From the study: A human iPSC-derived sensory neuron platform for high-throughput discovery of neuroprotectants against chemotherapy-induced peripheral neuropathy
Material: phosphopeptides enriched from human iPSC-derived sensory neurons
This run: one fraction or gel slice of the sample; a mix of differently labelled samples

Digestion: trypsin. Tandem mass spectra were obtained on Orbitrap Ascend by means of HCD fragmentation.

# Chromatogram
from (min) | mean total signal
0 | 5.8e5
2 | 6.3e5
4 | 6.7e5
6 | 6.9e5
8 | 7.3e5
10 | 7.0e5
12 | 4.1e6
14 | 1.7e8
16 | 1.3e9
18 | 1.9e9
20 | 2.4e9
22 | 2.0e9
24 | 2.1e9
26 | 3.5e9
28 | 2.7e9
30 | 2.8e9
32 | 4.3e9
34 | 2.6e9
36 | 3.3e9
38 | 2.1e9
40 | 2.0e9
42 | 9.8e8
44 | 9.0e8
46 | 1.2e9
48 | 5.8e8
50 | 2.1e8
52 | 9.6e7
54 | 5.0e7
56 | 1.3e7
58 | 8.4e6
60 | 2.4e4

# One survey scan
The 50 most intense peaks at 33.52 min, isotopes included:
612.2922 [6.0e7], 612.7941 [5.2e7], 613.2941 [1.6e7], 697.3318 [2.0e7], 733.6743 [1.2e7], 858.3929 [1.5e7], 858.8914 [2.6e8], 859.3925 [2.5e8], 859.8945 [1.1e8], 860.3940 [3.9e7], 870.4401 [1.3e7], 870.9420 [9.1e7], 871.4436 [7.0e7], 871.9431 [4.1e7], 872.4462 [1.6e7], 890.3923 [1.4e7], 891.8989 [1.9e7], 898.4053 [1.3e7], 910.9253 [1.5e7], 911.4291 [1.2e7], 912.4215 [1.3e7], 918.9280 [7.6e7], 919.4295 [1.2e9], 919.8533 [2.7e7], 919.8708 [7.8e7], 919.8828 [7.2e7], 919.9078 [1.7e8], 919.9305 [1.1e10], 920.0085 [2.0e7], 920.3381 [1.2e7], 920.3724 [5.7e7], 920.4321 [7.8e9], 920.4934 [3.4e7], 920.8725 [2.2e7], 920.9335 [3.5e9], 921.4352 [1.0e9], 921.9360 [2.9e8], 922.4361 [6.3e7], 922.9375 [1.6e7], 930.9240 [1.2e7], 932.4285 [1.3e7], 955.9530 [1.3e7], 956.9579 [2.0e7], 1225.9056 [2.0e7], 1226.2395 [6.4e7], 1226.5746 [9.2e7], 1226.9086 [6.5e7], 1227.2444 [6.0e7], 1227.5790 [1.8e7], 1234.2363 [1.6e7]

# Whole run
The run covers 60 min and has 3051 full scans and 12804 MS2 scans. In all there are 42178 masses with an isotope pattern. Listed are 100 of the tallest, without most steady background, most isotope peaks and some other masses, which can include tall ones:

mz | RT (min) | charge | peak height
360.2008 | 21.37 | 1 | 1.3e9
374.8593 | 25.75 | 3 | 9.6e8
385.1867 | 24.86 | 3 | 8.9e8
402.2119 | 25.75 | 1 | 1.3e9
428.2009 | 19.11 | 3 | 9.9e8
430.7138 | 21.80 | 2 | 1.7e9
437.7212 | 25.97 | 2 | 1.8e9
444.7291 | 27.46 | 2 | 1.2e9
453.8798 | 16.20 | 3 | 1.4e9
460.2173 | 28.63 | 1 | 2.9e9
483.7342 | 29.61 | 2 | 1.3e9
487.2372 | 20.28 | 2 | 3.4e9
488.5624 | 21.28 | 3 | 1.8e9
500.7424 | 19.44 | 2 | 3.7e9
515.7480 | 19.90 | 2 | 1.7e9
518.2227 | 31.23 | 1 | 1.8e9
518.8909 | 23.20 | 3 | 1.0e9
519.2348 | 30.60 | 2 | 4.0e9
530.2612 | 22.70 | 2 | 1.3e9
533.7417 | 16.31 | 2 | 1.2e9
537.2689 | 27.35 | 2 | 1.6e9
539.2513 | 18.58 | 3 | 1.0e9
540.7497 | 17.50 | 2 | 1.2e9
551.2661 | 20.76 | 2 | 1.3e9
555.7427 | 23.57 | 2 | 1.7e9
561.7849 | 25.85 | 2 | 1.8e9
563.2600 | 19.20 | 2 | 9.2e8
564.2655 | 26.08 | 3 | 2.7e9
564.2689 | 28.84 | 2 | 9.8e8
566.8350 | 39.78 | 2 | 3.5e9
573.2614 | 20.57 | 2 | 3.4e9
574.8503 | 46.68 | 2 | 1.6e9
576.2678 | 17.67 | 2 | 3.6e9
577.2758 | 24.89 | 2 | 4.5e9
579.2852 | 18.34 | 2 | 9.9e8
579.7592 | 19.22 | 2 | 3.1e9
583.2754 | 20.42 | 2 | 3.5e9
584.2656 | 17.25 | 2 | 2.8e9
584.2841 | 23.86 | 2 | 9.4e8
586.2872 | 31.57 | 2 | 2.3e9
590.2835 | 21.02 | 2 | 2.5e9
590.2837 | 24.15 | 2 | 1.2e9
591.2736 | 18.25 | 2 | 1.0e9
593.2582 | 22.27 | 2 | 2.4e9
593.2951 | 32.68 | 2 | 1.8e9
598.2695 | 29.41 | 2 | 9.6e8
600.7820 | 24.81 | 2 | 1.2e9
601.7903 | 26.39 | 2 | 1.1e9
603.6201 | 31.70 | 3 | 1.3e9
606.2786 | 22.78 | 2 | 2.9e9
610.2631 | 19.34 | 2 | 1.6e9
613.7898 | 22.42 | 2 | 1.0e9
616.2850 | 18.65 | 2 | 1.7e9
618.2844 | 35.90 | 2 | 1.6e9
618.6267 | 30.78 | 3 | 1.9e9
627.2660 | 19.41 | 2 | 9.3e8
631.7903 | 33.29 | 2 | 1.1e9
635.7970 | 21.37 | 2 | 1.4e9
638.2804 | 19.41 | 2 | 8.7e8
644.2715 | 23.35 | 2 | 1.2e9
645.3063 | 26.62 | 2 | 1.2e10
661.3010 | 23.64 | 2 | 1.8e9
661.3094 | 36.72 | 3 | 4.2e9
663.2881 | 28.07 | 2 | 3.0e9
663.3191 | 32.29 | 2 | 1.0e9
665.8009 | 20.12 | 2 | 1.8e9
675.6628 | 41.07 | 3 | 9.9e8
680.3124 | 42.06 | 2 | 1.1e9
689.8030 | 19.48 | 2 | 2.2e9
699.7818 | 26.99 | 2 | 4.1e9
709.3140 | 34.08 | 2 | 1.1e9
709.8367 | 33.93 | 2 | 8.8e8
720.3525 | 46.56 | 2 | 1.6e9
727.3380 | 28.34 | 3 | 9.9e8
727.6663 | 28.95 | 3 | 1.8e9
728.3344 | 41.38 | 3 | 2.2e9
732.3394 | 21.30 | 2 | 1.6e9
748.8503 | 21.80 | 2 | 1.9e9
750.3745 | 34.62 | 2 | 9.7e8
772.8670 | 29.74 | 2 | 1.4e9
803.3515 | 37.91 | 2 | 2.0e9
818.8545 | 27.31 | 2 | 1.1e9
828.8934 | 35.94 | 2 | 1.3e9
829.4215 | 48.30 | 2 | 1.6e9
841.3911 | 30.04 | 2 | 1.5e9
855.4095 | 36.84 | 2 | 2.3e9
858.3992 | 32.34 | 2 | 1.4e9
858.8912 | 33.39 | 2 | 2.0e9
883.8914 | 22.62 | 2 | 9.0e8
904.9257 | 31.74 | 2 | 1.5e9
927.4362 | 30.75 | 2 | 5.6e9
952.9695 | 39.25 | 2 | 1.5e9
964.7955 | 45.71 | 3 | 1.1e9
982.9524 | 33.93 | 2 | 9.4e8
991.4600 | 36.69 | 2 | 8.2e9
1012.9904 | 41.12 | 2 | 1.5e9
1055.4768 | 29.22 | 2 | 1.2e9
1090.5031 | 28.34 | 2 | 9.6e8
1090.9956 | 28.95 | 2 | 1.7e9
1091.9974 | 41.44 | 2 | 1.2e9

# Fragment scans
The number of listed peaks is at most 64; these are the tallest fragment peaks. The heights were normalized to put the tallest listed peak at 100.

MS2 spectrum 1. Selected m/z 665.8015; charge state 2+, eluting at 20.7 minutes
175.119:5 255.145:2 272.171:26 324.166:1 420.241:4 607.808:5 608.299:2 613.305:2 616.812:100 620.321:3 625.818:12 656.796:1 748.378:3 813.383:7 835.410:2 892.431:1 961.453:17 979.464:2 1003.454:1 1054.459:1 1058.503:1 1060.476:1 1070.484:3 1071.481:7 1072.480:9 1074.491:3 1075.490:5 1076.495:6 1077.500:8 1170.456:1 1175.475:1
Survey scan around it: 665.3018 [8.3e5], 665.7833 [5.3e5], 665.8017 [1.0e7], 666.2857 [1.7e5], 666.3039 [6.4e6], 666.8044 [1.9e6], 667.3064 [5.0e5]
Peak assignments:
* 175.119 = y1
* 272.171 = y2
* 420.241 = b1
* 620.321 = b3
* 748.378 = b4
* 835.410 = b5
* 892.431 = b6
* 255.145 = y2-NH3
* 613.305 = y6-H3PO4
* 813.383 = y8-H3PO4
* 961.453 = b7-H3PO4
* 1058.503 = b8-H3PO4
* 616.812 = precursor-H3PO4^2+
* 656.796 = precursor-H2O^2+
Sequence: [TMTpro]-DAEQSGS[Phospho]PR
ID confidence: 99%
Protein: Nuclear factor 1 C-type (NFIC, P08651)

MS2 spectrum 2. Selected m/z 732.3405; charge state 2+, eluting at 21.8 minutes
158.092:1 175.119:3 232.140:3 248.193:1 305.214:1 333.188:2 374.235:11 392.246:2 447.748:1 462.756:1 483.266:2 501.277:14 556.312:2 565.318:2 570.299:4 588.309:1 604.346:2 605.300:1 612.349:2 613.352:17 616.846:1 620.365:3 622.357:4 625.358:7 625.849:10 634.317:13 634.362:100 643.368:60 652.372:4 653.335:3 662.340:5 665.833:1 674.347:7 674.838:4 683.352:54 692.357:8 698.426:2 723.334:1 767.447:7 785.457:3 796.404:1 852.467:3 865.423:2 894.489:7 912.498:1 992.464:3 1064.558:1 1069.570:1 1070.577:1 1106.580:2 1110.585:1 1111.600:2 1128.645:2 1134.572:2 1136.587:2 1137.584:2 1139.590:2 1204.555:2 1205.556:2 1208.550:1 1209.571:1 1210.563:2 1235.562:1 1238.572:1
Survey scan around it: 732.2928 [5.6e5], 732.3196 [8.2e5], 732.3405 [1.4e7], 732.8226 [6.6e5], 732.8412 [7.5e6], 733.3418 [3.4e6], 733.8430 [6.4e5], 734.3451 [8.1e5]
Peak assignments:
* 175.119 = y1
* 232.140 = y2
* 333.188 = y3
* 501.277 = y5
* 992.464 = y9
* 796.404 = b4
* 158.092 = y1-NH3
* 483.266 = y5-H2O
* 570.299 = y6-H3PO4
* 894.489 = y9-H3PO4
* 447.748 = y9-H3PO4^2+
* 698.426 = b4-H3PO4
* 865.423 = b5-H3PO4
* 683.352 = precursor-H3PO4^2+
* 723.334 = precursor-H2O^2+
* 305.214 = intact tag
Sequence: [TMTpro]-S[Phospho]PARS[Phospho]PATGR
ID confidence: 99%
Protein: Hepatic and glial cell adhesion molecule (HEPACAM, Q14CZ8)

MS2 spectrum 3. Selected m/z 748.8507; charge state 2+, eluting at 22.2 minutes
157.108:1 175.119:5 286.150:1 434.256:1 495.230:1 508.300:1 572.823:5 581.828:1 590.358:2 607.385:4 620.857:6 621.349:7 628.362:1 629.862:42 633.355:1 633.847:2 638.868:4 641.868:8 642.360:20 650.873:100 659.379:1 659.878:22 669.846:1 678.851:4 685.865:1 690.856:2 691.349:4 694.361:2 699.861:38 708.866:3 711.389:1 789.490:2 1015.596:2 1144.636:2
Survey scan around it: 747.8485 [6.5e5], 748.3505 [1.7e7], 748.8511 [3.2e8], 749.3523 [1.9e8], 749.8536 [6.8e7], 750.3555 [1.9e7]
Peak assignments:
* 175.119 = y1
* 434.256 = b1
* 590.358 = b2
* 157.108 = y1-H2O
* 286.150 = y2-H2O
* 642.360 = y5-H3PO4
* 659.379 = b3-H3PO4
* 699.861 = precursor-H3PO4^2+
Sequence: [TMTpro]-ERS[Phospho]LS[Phospho]RER
ID confidence: 99%
Protein: Serine/arginine-rich splicing factor 3 (SRSF3, P84103)

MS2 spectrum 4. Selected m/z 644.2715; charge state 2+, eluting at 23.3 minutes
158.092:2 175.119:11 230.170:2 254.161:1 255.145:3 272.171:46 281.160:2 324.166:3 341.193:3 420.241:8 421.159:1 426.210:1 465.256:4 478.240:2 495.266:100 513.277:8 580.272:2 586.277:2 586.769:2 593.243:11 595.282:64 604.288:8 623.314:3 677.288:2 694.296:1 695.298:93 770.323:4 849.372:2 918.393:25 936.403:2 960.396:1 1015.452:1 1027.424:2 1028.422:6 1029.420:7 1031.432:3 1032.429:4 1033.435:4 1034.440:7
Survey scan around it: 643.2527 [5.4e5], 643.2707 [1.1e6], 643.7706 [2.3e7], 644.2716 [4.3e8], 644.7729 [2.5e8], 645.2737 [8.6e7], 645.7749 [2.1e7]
Peak assignments:
* 175.119 = y1
* 272.171 = y2
* 593.243 = y5
* 420.241 = b1
* 580.272 = b2
* 695.298 = b3
* 849.372 = b5
* 158.092 = y1-NH3
* 254.161 = y2-H2O
* 255.145 = y2-NH3
* 341.193 = y3-H3PO4
* 421.159 = y3-H2O
* 495.266 = y5-H3PO4
* 770.323 = y7-H3PO4
* 677.288 = b3-H2O
* 918.393 = b6-H3PO4
* 1015.452 = b7-H3PO4
* 595.282 = precursor-H3PO4^2+
Sequence: [TMTpro]-DC[Carbamidomethyl]DPGS[Phospho]PR
ID confidence: 99%
Protein: Vigilin (HDLBP, Q00341)

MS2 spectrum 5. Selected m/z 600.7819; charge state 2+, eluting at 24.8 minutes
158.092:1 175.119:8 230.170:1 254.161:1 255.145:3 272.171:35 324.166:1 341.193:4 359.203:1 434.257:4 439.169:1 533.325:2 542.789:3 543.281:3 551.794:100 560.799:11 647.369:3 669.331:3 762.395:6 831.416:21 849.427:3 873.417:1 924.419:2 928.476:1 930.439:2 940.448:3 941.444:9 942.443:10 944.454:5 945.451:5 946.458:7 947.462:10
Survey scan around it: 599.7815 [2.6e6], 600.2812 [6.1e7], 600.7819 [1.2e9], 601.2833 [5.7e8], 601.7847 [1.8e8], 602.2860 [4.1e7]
Peak assignments:
* 175.119 = y1
* 272.171 = y2
* 439.169 = y3
* 434.257 = b1
* 533.325 = b2
* 647.369 = b3
* 762.395 = b4
* 158.092 = y1-NH3
* 254.161 = y2-H2O
* 255.145 = y2-NH3
* 341.193 = y3-H3PO4
* 669.331 = y6-H3PO4
* 831.416 = b5-H3PO4
* 928.476 = b6-H3PO4
* 551.794 = precursor-H3PO4^2+
Sequence: [TMTpro]-EVNDS[Phospho]PR
ID confidence: 99%
Protein: Zinc finger protein 532 (ZNF532, Q9HCE3)

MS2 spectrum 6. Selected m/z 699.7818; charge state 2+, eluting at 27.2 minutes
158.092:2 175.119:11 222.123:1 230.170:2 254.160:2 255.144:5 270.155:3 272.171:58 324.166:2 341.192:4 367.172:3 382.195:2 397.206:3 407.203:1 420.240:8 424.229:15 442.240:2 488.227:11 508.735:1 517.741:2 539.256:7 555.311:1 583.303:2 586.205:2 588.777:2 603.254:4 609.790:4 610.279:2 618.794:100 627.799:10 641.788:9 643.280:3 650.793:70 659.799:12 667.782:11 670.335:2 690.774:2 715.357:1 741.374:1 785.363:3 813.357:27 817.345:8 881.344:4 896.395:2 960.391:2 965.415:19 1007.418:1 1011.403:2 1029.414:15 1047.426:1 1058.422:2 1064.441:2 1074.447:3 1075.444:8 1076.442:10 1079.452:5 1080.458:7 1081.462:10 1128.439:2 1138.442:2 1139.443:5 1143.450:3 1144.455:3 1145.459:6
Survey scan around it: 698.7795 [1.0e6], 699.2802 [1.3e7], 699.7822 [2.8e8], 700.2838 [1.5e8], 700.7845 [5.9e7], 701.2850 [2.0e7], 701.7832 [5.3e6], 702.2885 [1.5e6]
Peak assignments:
* 175.119 = y1
* 272.171 = y2
* 586.205 = y4
* 420.240 = b1
* 583.303 = b2
* 813.357 = b4
* 960.391 = b5
* 158.092 = y1-NH3
* 254.160 = y2-H2O
* 255.144 = y2-NH3
* 341.192 = y3-H3PO4
* 488.227 = y4-H3PO4
* 603.254 = y5-H3PO4
* 881.344 = y7-H3PO4
* 896.395 = b5-CH4SO
* 1029.414 = b6-H3PO4
* 555.311 = a2
* 670.335 = a3
* 785.363 = a4
* 650.793 = precursor-H3PO4^2+
* 667.782 = precursor-CH4SO^2+
* 690.774 = precursor-H2O^2+
Sequence: [TMTpro]-DYDDM[Oxidation]S[Phospho]PR
ID confidence: 99%
Protein: Heterogeneous nuclear ribonucleoprotein K (HNRNPK, P61978)

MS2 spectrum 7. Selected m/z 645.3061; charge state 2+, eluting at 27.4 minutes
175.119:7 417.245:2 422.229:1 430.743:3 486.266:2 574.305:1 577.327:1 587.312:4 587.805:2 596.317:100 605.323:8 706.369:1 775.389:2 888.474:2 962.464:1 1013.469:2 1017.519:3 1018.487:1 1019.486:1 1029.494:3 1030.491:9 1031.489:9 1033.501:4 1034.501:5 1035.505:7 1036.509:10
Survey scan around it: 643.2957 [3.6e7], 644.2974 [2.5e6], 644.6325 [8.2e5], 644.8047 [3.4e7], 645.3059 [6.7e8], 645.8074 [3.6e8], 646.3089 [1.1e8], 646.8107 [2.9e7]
Peak assignments:
* 175.119 = y1
* 417.245 = y3
* 577.327 = b3
* 706.369 = b4
* 486.266 = y4-H3PO4
* 775.389 = b5-H3PO4
* 888.474 = b6-H3PO4
* 1017.519 = b7-H3PO4
* 596.317 = precursor-H3PO4^2+
Sequence: [TMTpro]-GTNES[Phospho]LER
ID confidence: 99%
Protein: Glial fibrillary acidic protein (GFAP, P14136) (or a close relative)

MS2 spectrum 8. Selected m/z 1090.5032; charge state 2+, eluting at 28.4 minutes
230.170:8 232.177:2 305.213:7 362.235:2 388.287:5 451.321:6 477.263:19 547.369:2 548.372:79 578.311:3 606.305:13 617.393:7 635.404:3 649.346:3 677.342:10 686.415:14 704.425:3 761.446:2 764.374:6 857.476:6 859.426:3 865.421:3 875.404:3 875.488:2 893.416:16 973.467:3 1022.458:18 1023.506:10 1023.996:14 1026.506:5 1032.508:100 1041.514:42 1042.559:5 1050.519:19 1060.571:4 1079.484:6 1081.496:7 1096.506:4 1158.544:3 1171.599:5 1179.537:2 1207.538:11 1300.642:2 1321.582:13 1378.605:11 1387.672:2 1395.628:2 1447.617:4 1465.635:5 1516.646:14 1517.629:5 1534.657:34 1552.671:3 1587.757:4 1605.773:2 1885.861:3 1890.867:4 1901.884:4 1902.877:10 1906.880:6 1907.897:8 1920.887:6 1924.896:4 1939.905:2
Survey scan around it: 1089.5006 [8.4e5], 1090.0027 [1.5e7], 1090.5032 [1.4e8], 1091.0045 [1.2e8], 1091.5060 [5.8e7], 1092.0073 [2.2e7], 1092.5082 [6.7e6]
Peak assignments:
* 451.321 = y1
* 548.372 = y2
* 859.426 = y5
* 973.467 = y6
* 1158.544 = y8
* 362.235 = b1
* 477.263 = b2
* 606.305 = b3
* 677.342 = b4
* 764.374 = b5
* 893.416 = b6
* 1022.458 = b7
* 1079.484 = b8
* 1207.538 = b9
* 1321.582 = b10
* 1378.605 = b11
* 1465.635 = b12
* 617.393 = y3-H3PO4
* 704.425 = y4-H3PO4
* 761.446 = y5-H3PO4
* 875.488 = y6-H3PO4
* 1060.571 = y8-H3PO4
* 1605.773 = y13-H3PO4
* 875.404 = b6-H2O
* 1447.617 = b12-H2O
* 1534.657 = b13-H3PO4
* 578.311 = a3
* 649.346 = a4
* 865.421 = a6
* 1179.537 = a9
* 1041.514 = precursor-H3PO4^2+
* 1081.496 = precursor-H2O^2+
* 305.213 = intact tag
Sequence: [TMTpro]-GDEASEEGQNGSS[Phospho]PK[TMTpro]
ID confidence: 90%
Not ruled out: [TMTpro]-GDEASEEGQNGS[Phospho]SPK[TMTpro] (confidence 10%)
Protein: Alpha-adducin (ADD1, P35611)

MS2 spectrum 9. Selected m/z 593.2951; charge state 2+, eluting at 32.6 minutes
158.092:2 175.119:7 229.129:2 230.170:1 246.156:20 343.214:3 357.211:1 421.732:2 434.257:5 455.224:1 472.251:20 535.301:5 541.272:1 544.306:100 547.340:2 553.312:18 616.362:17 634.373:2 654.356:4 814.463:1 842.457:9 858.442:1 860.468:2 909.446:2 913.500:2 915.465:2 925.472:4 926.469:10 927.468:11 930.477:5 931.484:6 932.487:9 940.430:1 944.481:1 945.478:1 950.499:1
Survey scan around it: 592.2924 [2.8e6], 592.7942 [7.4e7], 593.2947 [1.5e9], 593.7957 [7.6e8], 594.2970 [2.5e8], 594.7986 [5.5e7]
Peak assignments:
* 175.119 = y1
* 246.156 = y2
* 472.251 = y4
* 434.257 = b1
* 547.340 = b2
* 940.430 = b5
* 158.092 = y1-NH3
* 229.129 = y2-NH3
* 455.224 = y4-NH3
* 541.272 = y5-H3PO4
* 654.356 = y6-H3PO4
* 616.362 = b3-H3PO4
* 842.457 = b5-H3PO4
* 913.500 = b6-H3PO4
* 544.306 = precursor-H3PO4^2+
Sequence: [TMTpro]-ELS[Phospho]PEAR
ID confidence: 99%
Protein: Coiled-coil domain-containing protein 167 (CCDC167, Q9P0B6)

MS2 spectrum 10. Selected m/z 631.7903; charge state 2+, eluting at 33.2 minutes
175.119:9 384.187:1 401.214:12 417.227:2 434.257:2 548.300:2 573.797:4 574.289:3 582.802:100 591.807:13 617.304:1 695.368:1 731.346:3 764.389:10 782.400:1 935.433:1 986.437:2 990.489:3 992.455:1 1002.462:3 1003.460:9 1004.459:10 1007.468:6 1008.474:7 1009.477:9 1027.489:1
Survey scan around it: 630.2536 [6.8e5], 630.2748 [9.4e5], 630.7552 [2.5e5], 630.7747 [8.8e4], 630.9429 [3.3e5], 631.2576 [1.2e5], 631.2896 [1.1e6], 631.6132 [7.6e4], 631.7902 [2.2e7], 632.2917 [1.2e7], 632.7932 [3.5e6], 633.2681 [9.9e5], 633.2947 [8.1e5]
Peak assignments:
* 175.119 = y1
* 401.214 = y3
* 434.257 = b1
* 548.300 = b2
* 695.368 = b3
* 384.187 = y3-NH3
* 617.304 = y5-H3PO4
* 731.346 = y6-H3PO4
* 764.389 = b4-H3PO4
* 990.489 = b6-H3PO4
* 582.802 = precursor-H3PO4^2+
Sequence: [TMTpro]-ENFS[Phospho]PER
ID confidence: 99%
Protein: E3 ubiquitin-protein ligase RBBP6 (RBBP6, Q7Z6E9)

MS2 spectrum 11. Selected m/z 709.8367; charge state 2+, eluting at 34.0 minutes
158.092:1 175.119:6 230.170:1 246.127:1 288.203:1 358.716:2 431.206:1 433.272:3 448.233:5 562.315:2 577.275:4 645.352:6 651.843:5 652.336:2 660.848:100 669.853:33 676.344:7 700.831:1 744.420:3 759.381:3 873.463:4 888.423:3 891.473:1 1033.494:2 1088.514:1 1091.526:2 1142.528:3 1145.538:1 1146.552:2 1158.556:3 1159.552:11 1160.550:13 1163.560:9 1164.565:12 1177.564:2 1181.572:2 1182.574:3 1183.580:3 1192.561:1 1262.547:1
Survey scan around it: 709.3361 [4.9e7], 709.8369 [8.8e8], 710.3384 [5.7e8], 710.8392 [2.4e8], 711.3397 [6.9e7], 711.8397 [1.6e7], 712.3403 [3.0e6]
Peak assignments:
* 175.119 = y1
* 288.203 = y2
* 448.233 = y3
* 577.275 = y4
* 676.344 = y5
* 433.272 = b1
* 562.315 = b2
* 158.092 = y1-NH3
* 431.206 = y3-NH3
* 759.381 = y6-H3PO4
* 888.423 = y7-H3PO4
* 645.352 = b3-H3PO4
* 744.420 = b4-H3PO4
* 873.463 = b5-H3PO4
* 1033.494 = b6-H3PO4
* 660.848 = precursor-H3PO4^2+
* 700.831 = precursor-H2O^2+
Sequence: [TMTpro]-QET[Phospho]VEC[Carbamidomethyl]LR
ID confidence: 99%
Protein: Calcium/calmodulin-dependent protein kinase type II subunit gamma (CAMK2G, Q13555)

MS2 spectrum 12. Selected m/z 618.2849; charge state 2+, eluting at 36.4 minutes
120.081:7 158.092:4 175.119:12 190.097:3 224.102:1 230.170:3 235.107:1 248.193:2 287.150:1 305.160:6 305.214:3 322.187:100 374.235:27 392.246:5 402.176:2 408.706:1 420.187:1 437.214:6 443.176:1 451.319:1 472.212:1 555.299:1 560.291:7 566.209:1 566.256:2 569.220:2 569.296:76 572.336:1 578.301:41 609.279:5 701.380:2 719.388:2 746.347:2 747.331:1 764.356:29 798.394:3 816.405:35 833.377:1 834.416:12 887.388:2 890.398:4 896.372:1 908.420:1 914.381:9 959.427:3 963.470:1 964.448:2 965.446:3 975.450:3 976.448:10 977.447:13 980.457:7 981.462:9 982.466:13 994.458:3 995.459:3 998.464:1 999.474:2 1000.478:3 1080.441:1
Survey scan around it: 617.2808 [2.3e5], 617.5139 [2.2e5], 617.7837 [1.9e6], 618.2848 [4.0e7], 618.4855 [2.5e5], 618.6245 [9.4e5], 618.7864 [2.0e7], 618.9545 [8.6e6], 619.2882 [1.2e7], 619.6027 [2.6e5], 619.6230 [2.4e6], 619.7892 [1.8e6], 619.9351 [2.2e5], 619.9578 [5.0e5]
Peak assignments:
* 175.119 = y1
* 322.187 = y2
* 437.214 = y3
* 566.256 = y4
* 764.356 = y6
* 472.212 = b1
* 914.381 = b5
* 158.092 = y1-NH3
* 305.160 = y2-NH3
* 420.187 = y3-NH3
* 746.347 = y6-H2O
* 747.331 = y6-NH3
* 572.336 = b3-H3PO4
* 701.380 = b4-H3PO4
* 816.405 = b5-H3PO4
* 896.372 = b5-H2O
* 963.470 = b6-H3PO4
* 569.296 = precursor-H3PO4^2+
* 609.279 = precursor-H2O^2+
* 443.176 = int PTED
* 120.081 = immonium F
* 305.214 = intact tag
Sequence: [TMTpro]-S[Phospho]PTEDFR
ID confidence: 99%
Protein: RNA-binding protein 12B (RBM12B, Q8IXT5)

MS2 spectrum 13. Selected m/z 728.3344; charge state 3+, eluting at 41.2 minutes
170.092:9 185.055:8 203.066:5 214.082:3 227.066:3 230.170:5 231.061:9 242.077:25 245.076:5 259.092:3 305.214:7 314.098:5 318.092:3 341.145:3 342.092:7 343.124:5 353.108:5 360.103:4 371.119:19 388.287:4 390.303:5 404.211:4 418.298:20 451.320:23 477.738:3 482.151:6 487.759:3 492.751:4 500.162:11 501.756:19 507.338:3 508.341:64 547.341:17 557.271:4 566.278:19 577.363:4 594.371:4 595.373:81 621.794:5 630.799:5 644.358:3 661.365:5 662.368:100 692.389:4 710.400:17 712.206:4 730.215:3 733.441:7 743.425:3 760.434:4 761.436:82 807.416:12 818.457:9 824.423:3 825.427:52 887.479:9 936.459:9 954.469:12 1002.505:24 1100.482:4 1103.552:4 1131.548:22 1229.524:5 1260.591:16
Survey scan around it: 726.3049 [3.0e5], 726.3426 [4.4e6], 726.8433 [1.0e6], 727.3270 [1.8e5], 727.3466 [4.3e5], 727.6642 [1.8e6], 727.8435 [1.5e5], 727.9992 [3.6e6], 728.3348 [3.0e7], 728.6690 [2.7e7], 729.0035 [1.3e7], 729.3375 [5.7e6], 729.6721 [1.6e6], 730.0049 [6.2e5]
Peak assignments:
* 451.320 = y1
* 508.341 = y2
* 595.373 = y3
* 710.400 = y4
* 825.427 = y5
* 954.469 = y6
* 477.738 = y6^2+
* 418.298 = b1
* 547.341 = b2
* 662.368 = b3
* 761.436 = b4
* 818.457 = b5
* 1100.482 = b7
* 1229.524 = b8
* 577.363 = y3-H2O
* 692.389 = y4-H2O
* 807.416 = y5-H2O
* 404.211 = y5-H2O^2+
* 936.459 = y6-H2O
* 644.358 = b3-H2O
* 743.425 = b4-H2O
* 887.479 = b6-H3PO4
* 1002.505 = b7-H3PO4
* 1131.548 = b8-H3PO4
* 1260.591 = b9-H3PO4
* 390.303 = a1
* 733.441 = a4
* 185.055 = int DS-H2O
* 203.066 = int DS
* 227.066 = int ED-H2O
* 231.061 = int DD
* 245.076 = int ED
* 259.092 = int EE
* 318.092 = int DDS
* 342.092 = int EDD-H2O
* 360.103 = int EDD
* 305.214 = intact tag
Sequence: [TMTpro]-IEDVGS[Phospho]DEEDDSGK[TMTpro]
ID confidence: 99%
Protein: Heat shock protein HSP 90-beta (HSP90AB1, P08238) (or a close relative)

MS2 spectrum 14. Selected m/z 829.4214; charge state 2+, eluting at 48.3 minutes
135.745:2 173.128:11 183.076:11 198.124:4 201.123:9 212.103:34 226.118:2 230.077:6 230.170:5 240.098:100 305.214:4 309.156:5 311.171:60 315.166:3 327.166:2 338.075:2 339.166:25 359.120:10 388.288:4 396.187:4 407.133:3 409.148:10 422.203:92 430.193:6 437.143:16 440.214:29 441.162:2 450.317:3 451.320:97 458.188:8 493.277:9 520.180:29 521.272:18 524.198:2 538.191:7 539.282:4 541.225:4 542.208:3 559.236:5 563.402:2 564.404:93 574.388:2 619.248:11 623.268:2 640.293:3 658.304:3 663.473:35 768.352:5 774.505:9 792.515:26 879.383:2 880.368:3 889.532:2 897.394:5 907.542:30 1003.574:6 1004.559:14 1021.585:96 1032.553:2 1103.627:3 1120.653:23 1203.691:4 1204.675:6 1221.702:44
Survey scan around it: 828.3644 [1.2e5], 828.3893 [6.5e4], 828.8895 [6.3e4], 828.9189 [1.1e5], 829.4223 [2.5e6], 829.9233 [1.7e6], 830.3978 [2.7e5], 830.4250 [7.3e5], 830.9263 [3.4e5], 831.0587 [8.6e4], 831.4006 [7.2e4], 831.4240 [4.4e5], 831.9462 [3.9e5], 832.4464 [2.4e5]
Peak assignments:
* 451.320 = y1
* 564.404 = y2
* 663.473 = y3
* 792.515 = y4
* 907.542 = y5
* 1021.585 = y6
* 1120.653 = y7
* 1221.702 = y8
* 338.075 = b3
* 437.143 = b4
* 538.191 = b5
* 774.505 = y4-H2O
* 889.532 = y5-H2O
* 1003.574 = y6-H2O
* 1004.559 = y6-NH3
* 1103.627 = y7-NH3
* 1203.691 = y8-H2O
* 1204.675 = y8-NH3
* 183.076 = b2-H3PO4
* 240.098 = b3-H3PO4
* 339.166 = b4-H3PO4
* 440.214 = b5-H3PO4
* 520.180 = b5-H2O
* 539.282 = b6-H3PO4
* 619.248 = b6-H2O
* 768.352 = b8-H3PO4
* 897.394 = b9-H3PO4
* 409.148 = a4
* 173.128 = int VT-CO
* 201.123 = int VT
* 230.077 = int ND
* 315.166 = int TVN
* 359.120 = int NDE
* 430.193 = int TVND
* 458.188 = int VNDE
* 305.214 = intact tag
Sequence: [Acetyl]-AS[Phospho]GVTVNDEVIK[TMTpro]
ID confidence: 99%
Protein: Cofilin-2 (CFL2, Q9Y281)

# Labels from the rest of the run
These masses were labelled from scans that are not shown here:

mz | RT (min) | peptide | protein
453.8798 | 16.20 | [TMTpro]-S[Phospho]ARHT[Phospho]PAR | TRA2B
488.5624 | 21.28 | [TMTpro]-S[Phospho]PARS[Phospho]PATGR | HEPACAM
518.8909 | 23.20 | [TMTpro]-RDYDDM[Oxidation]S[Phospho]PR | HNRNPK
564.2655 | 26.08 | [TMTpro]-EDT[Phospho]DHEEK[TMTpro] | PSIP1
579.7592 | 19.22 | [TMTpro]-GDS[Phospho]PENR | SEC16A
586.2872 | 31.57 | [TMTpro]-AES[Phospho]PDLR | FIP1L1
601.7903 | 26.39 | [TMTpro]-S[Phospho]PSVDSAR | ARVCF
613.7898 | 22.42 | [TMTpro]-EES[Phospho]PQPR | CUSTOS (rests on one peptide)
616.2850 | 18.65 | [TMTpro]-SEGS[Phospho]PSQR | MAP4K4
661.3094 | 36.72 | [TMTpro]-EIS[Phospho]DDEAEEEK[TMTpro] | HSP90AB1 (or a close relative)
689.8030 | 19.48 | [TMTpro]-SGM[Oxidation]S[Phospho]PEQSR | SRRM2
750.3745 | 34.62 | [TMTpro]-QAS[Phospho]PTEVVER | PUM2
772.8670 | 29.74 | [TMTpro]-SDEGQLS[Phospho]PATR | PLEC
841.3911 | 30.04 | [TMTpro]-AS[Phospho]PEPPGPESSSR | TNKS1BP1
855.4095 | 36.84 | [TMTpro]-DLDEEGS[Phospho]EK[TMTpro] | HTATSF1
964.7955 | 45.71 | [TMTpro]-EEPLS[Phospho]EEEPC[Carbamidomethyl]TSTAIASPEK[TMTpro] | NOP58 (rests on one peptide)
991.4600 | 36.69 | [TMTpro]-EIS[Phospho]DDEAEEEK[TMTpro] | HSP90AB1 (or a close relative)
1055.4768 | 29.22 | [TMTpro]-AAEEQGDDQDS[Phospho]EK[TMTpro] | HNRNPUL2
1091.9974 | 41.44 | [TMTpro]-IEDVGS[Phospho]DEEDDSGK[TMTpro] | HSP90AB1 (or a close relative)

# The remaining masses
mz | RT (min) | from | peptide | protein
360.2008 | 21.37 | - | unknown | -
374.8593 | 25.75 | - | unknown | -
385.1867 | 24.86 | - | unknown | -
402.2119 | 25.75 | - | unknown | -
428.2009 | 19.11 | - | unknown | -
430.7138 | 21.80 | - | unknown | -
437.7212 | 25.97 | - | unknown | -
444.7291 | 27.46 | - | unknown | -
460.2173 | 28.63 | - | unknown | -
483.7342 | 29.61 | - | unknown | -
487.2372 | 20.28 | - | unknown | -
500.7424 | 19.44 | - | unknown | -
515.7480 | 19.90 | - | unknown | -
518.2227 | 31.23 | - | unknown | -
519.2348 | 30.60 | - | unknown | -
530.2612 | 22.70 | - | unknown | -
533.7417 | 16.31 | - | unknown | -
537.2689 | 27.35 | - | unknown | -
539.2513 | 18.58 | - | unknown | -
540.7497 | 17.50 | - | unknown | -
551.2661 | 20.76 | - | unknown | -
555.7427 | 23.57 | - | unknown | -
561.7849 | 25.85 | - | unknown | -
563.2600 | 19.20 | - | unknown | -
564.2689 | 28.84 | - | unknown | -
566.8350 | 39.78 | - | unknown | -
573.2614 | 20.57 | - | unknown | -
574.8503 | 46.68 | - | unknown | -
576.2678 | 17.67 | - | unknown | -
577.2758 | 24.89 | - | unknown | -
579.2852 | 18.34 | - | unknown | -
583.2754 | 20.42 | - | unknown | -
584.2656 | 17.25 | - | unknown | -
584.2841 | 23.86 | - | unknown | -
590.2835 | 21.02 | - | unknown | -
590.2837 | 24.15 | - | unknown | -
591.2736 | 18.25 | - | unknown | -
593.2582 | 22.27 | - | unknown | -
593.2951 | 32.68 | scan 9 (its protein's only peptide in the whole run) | [TMTpro]-ELS[Phospho]PEAR | CCDC167 (rests on one peptide)
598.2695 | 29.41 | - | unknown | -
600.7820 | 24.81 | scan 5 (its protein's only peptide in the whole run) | [TMTpro]-EVNDS[Phospho]PR | ZNF532 (rests on one peptide)
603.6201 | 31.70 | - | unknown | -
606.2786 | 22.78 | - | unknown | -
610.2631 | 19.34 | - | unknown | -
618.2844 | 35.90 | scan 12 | [TMTpro]-S[Phospho]PTEDFR | RBM12B
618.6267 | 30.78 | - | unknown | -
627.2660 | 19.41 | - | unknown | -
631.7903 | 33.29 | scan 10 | [TMTpro]-ENFS[Phospho]PER | RBBP6
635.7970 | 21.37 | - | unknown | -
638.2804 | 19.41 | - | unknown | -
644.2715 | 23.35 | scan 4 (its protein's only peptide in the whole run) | [TMTpro]-DC[Carbamidomethyl]DPGS[Phospho]PR | HDLBP (rests on one peptide)
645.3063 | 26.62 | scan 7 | [TMTpro]-GTNES[Phospho]LER | GFAP (or a close relative)
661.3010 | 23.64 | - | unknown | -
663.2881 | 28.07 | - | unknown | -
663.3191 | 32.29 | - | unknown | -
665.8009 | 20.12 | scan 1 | [TMTpro]-DAEQSGS[Phospho]PR | NFIC
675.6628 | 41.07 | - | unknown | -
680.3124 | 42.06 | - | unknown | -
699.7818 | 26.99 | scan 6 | [TMTpro]-DYDDM[Oxidation]S[Phospho]PR | HNRNPK
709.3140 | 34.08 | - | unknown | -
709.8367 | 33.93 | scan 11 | [TMTpro]-QET[Phospho]VEC[Carbamidomethyl]LR | CAMK2G
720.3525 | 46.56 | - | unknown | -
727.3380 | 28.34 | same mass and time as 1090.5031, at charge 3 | [TMTpro]-GDEASEEGQNGSS[Phospho]PK[TMTpro] (site uncertain) | ADD1
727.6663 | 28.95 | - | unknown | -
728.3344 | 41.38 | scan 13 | [TMTpro]-IEDVGS[Phospho]DEEDDSGK[TMTpro] | HSP90AB1 (or a close relative)
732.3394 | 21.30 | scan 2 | [TMTpro]-S[Phospho]PARS[Phospho]PATGR | HEPACAM
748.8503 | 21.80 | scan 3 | [TMTpro]-ERS[Phospho]LS[Phospho]RER | SRSF3
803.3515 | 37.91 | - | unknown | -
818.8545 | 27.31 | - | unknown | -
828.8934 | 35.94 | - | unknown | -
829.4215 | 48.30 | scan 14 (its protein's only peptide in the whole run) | [Acetyl]-AS[Phospho]GVTVNDEVIK[TMTpro] | CFL2 (rests on one peptide)
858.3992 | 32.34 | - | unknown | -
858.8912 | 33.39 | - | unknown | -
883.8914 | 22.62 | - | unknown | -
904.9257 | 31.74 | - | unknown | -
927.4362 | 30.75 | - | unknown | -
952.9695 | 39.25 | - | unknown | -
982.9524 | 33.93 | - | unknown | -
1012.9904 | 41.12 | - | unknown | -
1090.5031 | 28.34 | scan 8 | [TMTpro]-GDEASEEGQNGSS[Phospho]PK[TMTpro] (site uncertain) | ADD1
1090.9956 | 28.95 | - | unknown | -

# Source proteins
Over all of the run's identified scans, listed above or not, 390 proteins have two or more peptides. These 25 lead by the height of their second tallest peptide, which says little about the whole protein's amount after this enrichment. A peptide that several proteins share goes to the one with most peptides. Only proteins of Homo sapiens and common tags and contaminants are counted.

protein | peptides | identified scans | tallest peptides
Heat shock protein HSP 90-beta (HSP90AB1, P08238) (or a close relative) | 6 | 59 | 8.2e9 2.2e9 4.3e7
Heterogeneous nuclear ribonucleoprotein K (HNRNPK, P61978) | 3 | 73 | 4.1e9 1.0e9 0
Mitogen-activated protein kinase kinase kinase kinase 4 (MAP4K4, O95819) | 2 | 6 | 1.7e9 7.2e8
Serine/arginine repetitive matrix protein 2 (SRRM2, Q9UQ35) | 57 | 118 | 2.2e9 5.8e8 5.7e8
Microtubule-associated protein 1B (MAP1B, P46821) | 19 | 83 | 7.9e8 4.8e8 4.2e8
Serine/arginine-rich splicing factor 7 (SRSF7, Q16629) | 6 | 11 | 5.0e8 4.7e8 1.0e8
Tight junction protein 2 (TJP2, Q9UDY2) | 9 | 24 | 5.9e8 4.5e8 2.8e8
PHD and RING finger domain-containing protein 1 (PHRF1, Q9P1Y6) | 7 | 17 | 7.8e8 4.4e8 8.9e7
Serine/threonine-protein kinase PRP4 homolog (PRP4K, Q13523) | 6 | 22 | 5.3e8 4.0e8 9.9e7
Heat shock protein HSP 90-alpha (HSP90AA1, P07900) | 2 | 50 | 1.1e10 3.8e8
Bcl-2-associated transcription factor 1 (BCLAF1, Q9NYF8) | 7 | 15 | 7.4e8 3.7e8 3.3e7
Splicing regulator ARVCF (ARVCF, O00192) | 4 | 15 | 1.1e9 3.6e8 8.9e7
Band 4.1-like protein 1 (EPB41L1, Q9H4G0) | 7 | 14 | 4.5e8 3.6e8 1.1e8
Zinc finger CCCH domain-containing protein 13 (ZC3H13, Q5T200) | 18 | 44 | 5.5e8 3.5e8 3.2e8
Heterogeneous nuclear ribonucleoprotein U-like protein 2 (HNRNPUL2, Q1KMD3) | 7 | 44 | 1.2e9 2.9e8 1.5e8
Nuclear factor 1 C-type (NFIC, P08651) | 3 | 14 | 1.8e9 2.8e8 1.1e7
Pre-mRNA-processing factor 40 homolog A (PRPF40A, O75400) | 3 | 7 | 3.2e8 2.8e8 0
Microtubule-associated protein 1A (MAP1A, P78559) | 7 | 20 | 3.5e8 2.7e8 1.9e7
E3 ubiquitin-protein ligase RBBP6 (RBBP6, Q7Z6E9) | 3 | 20 | 1.1e9 2.7e8 0
Pumilio homolog 2 (PUM2, Q8TB72) | 2 | 8 | 9.7e8 2.1e8
Protein scribble homolog (SCRIB, Q14160) | 6 | 22 | 1.9e9 1.9e8 1.7e7
Nuclear ubiquitous casein and cyclin-dependent kinase substrate 1 (NUCKS1, Q9H1E3) | 5 | 20 | 3.4e8 1.8e8 1.4e8
Arginine/serine-rich coiled-coil protein 2 (RSRC2, Q7L4I2) | 4 | 10 | 4.3e8 1.7e8 0
Junctional cadherin 5-associated protein (JCAD, Q9P266) | 5 | 8 | 2.3e8 1.5e8 5.5e7
Serine/arginine repetitive matrix protein 1 (SRRM1, Q8IYB3) | 25 | 50 | 5.2e8 1.4e8 8.2e7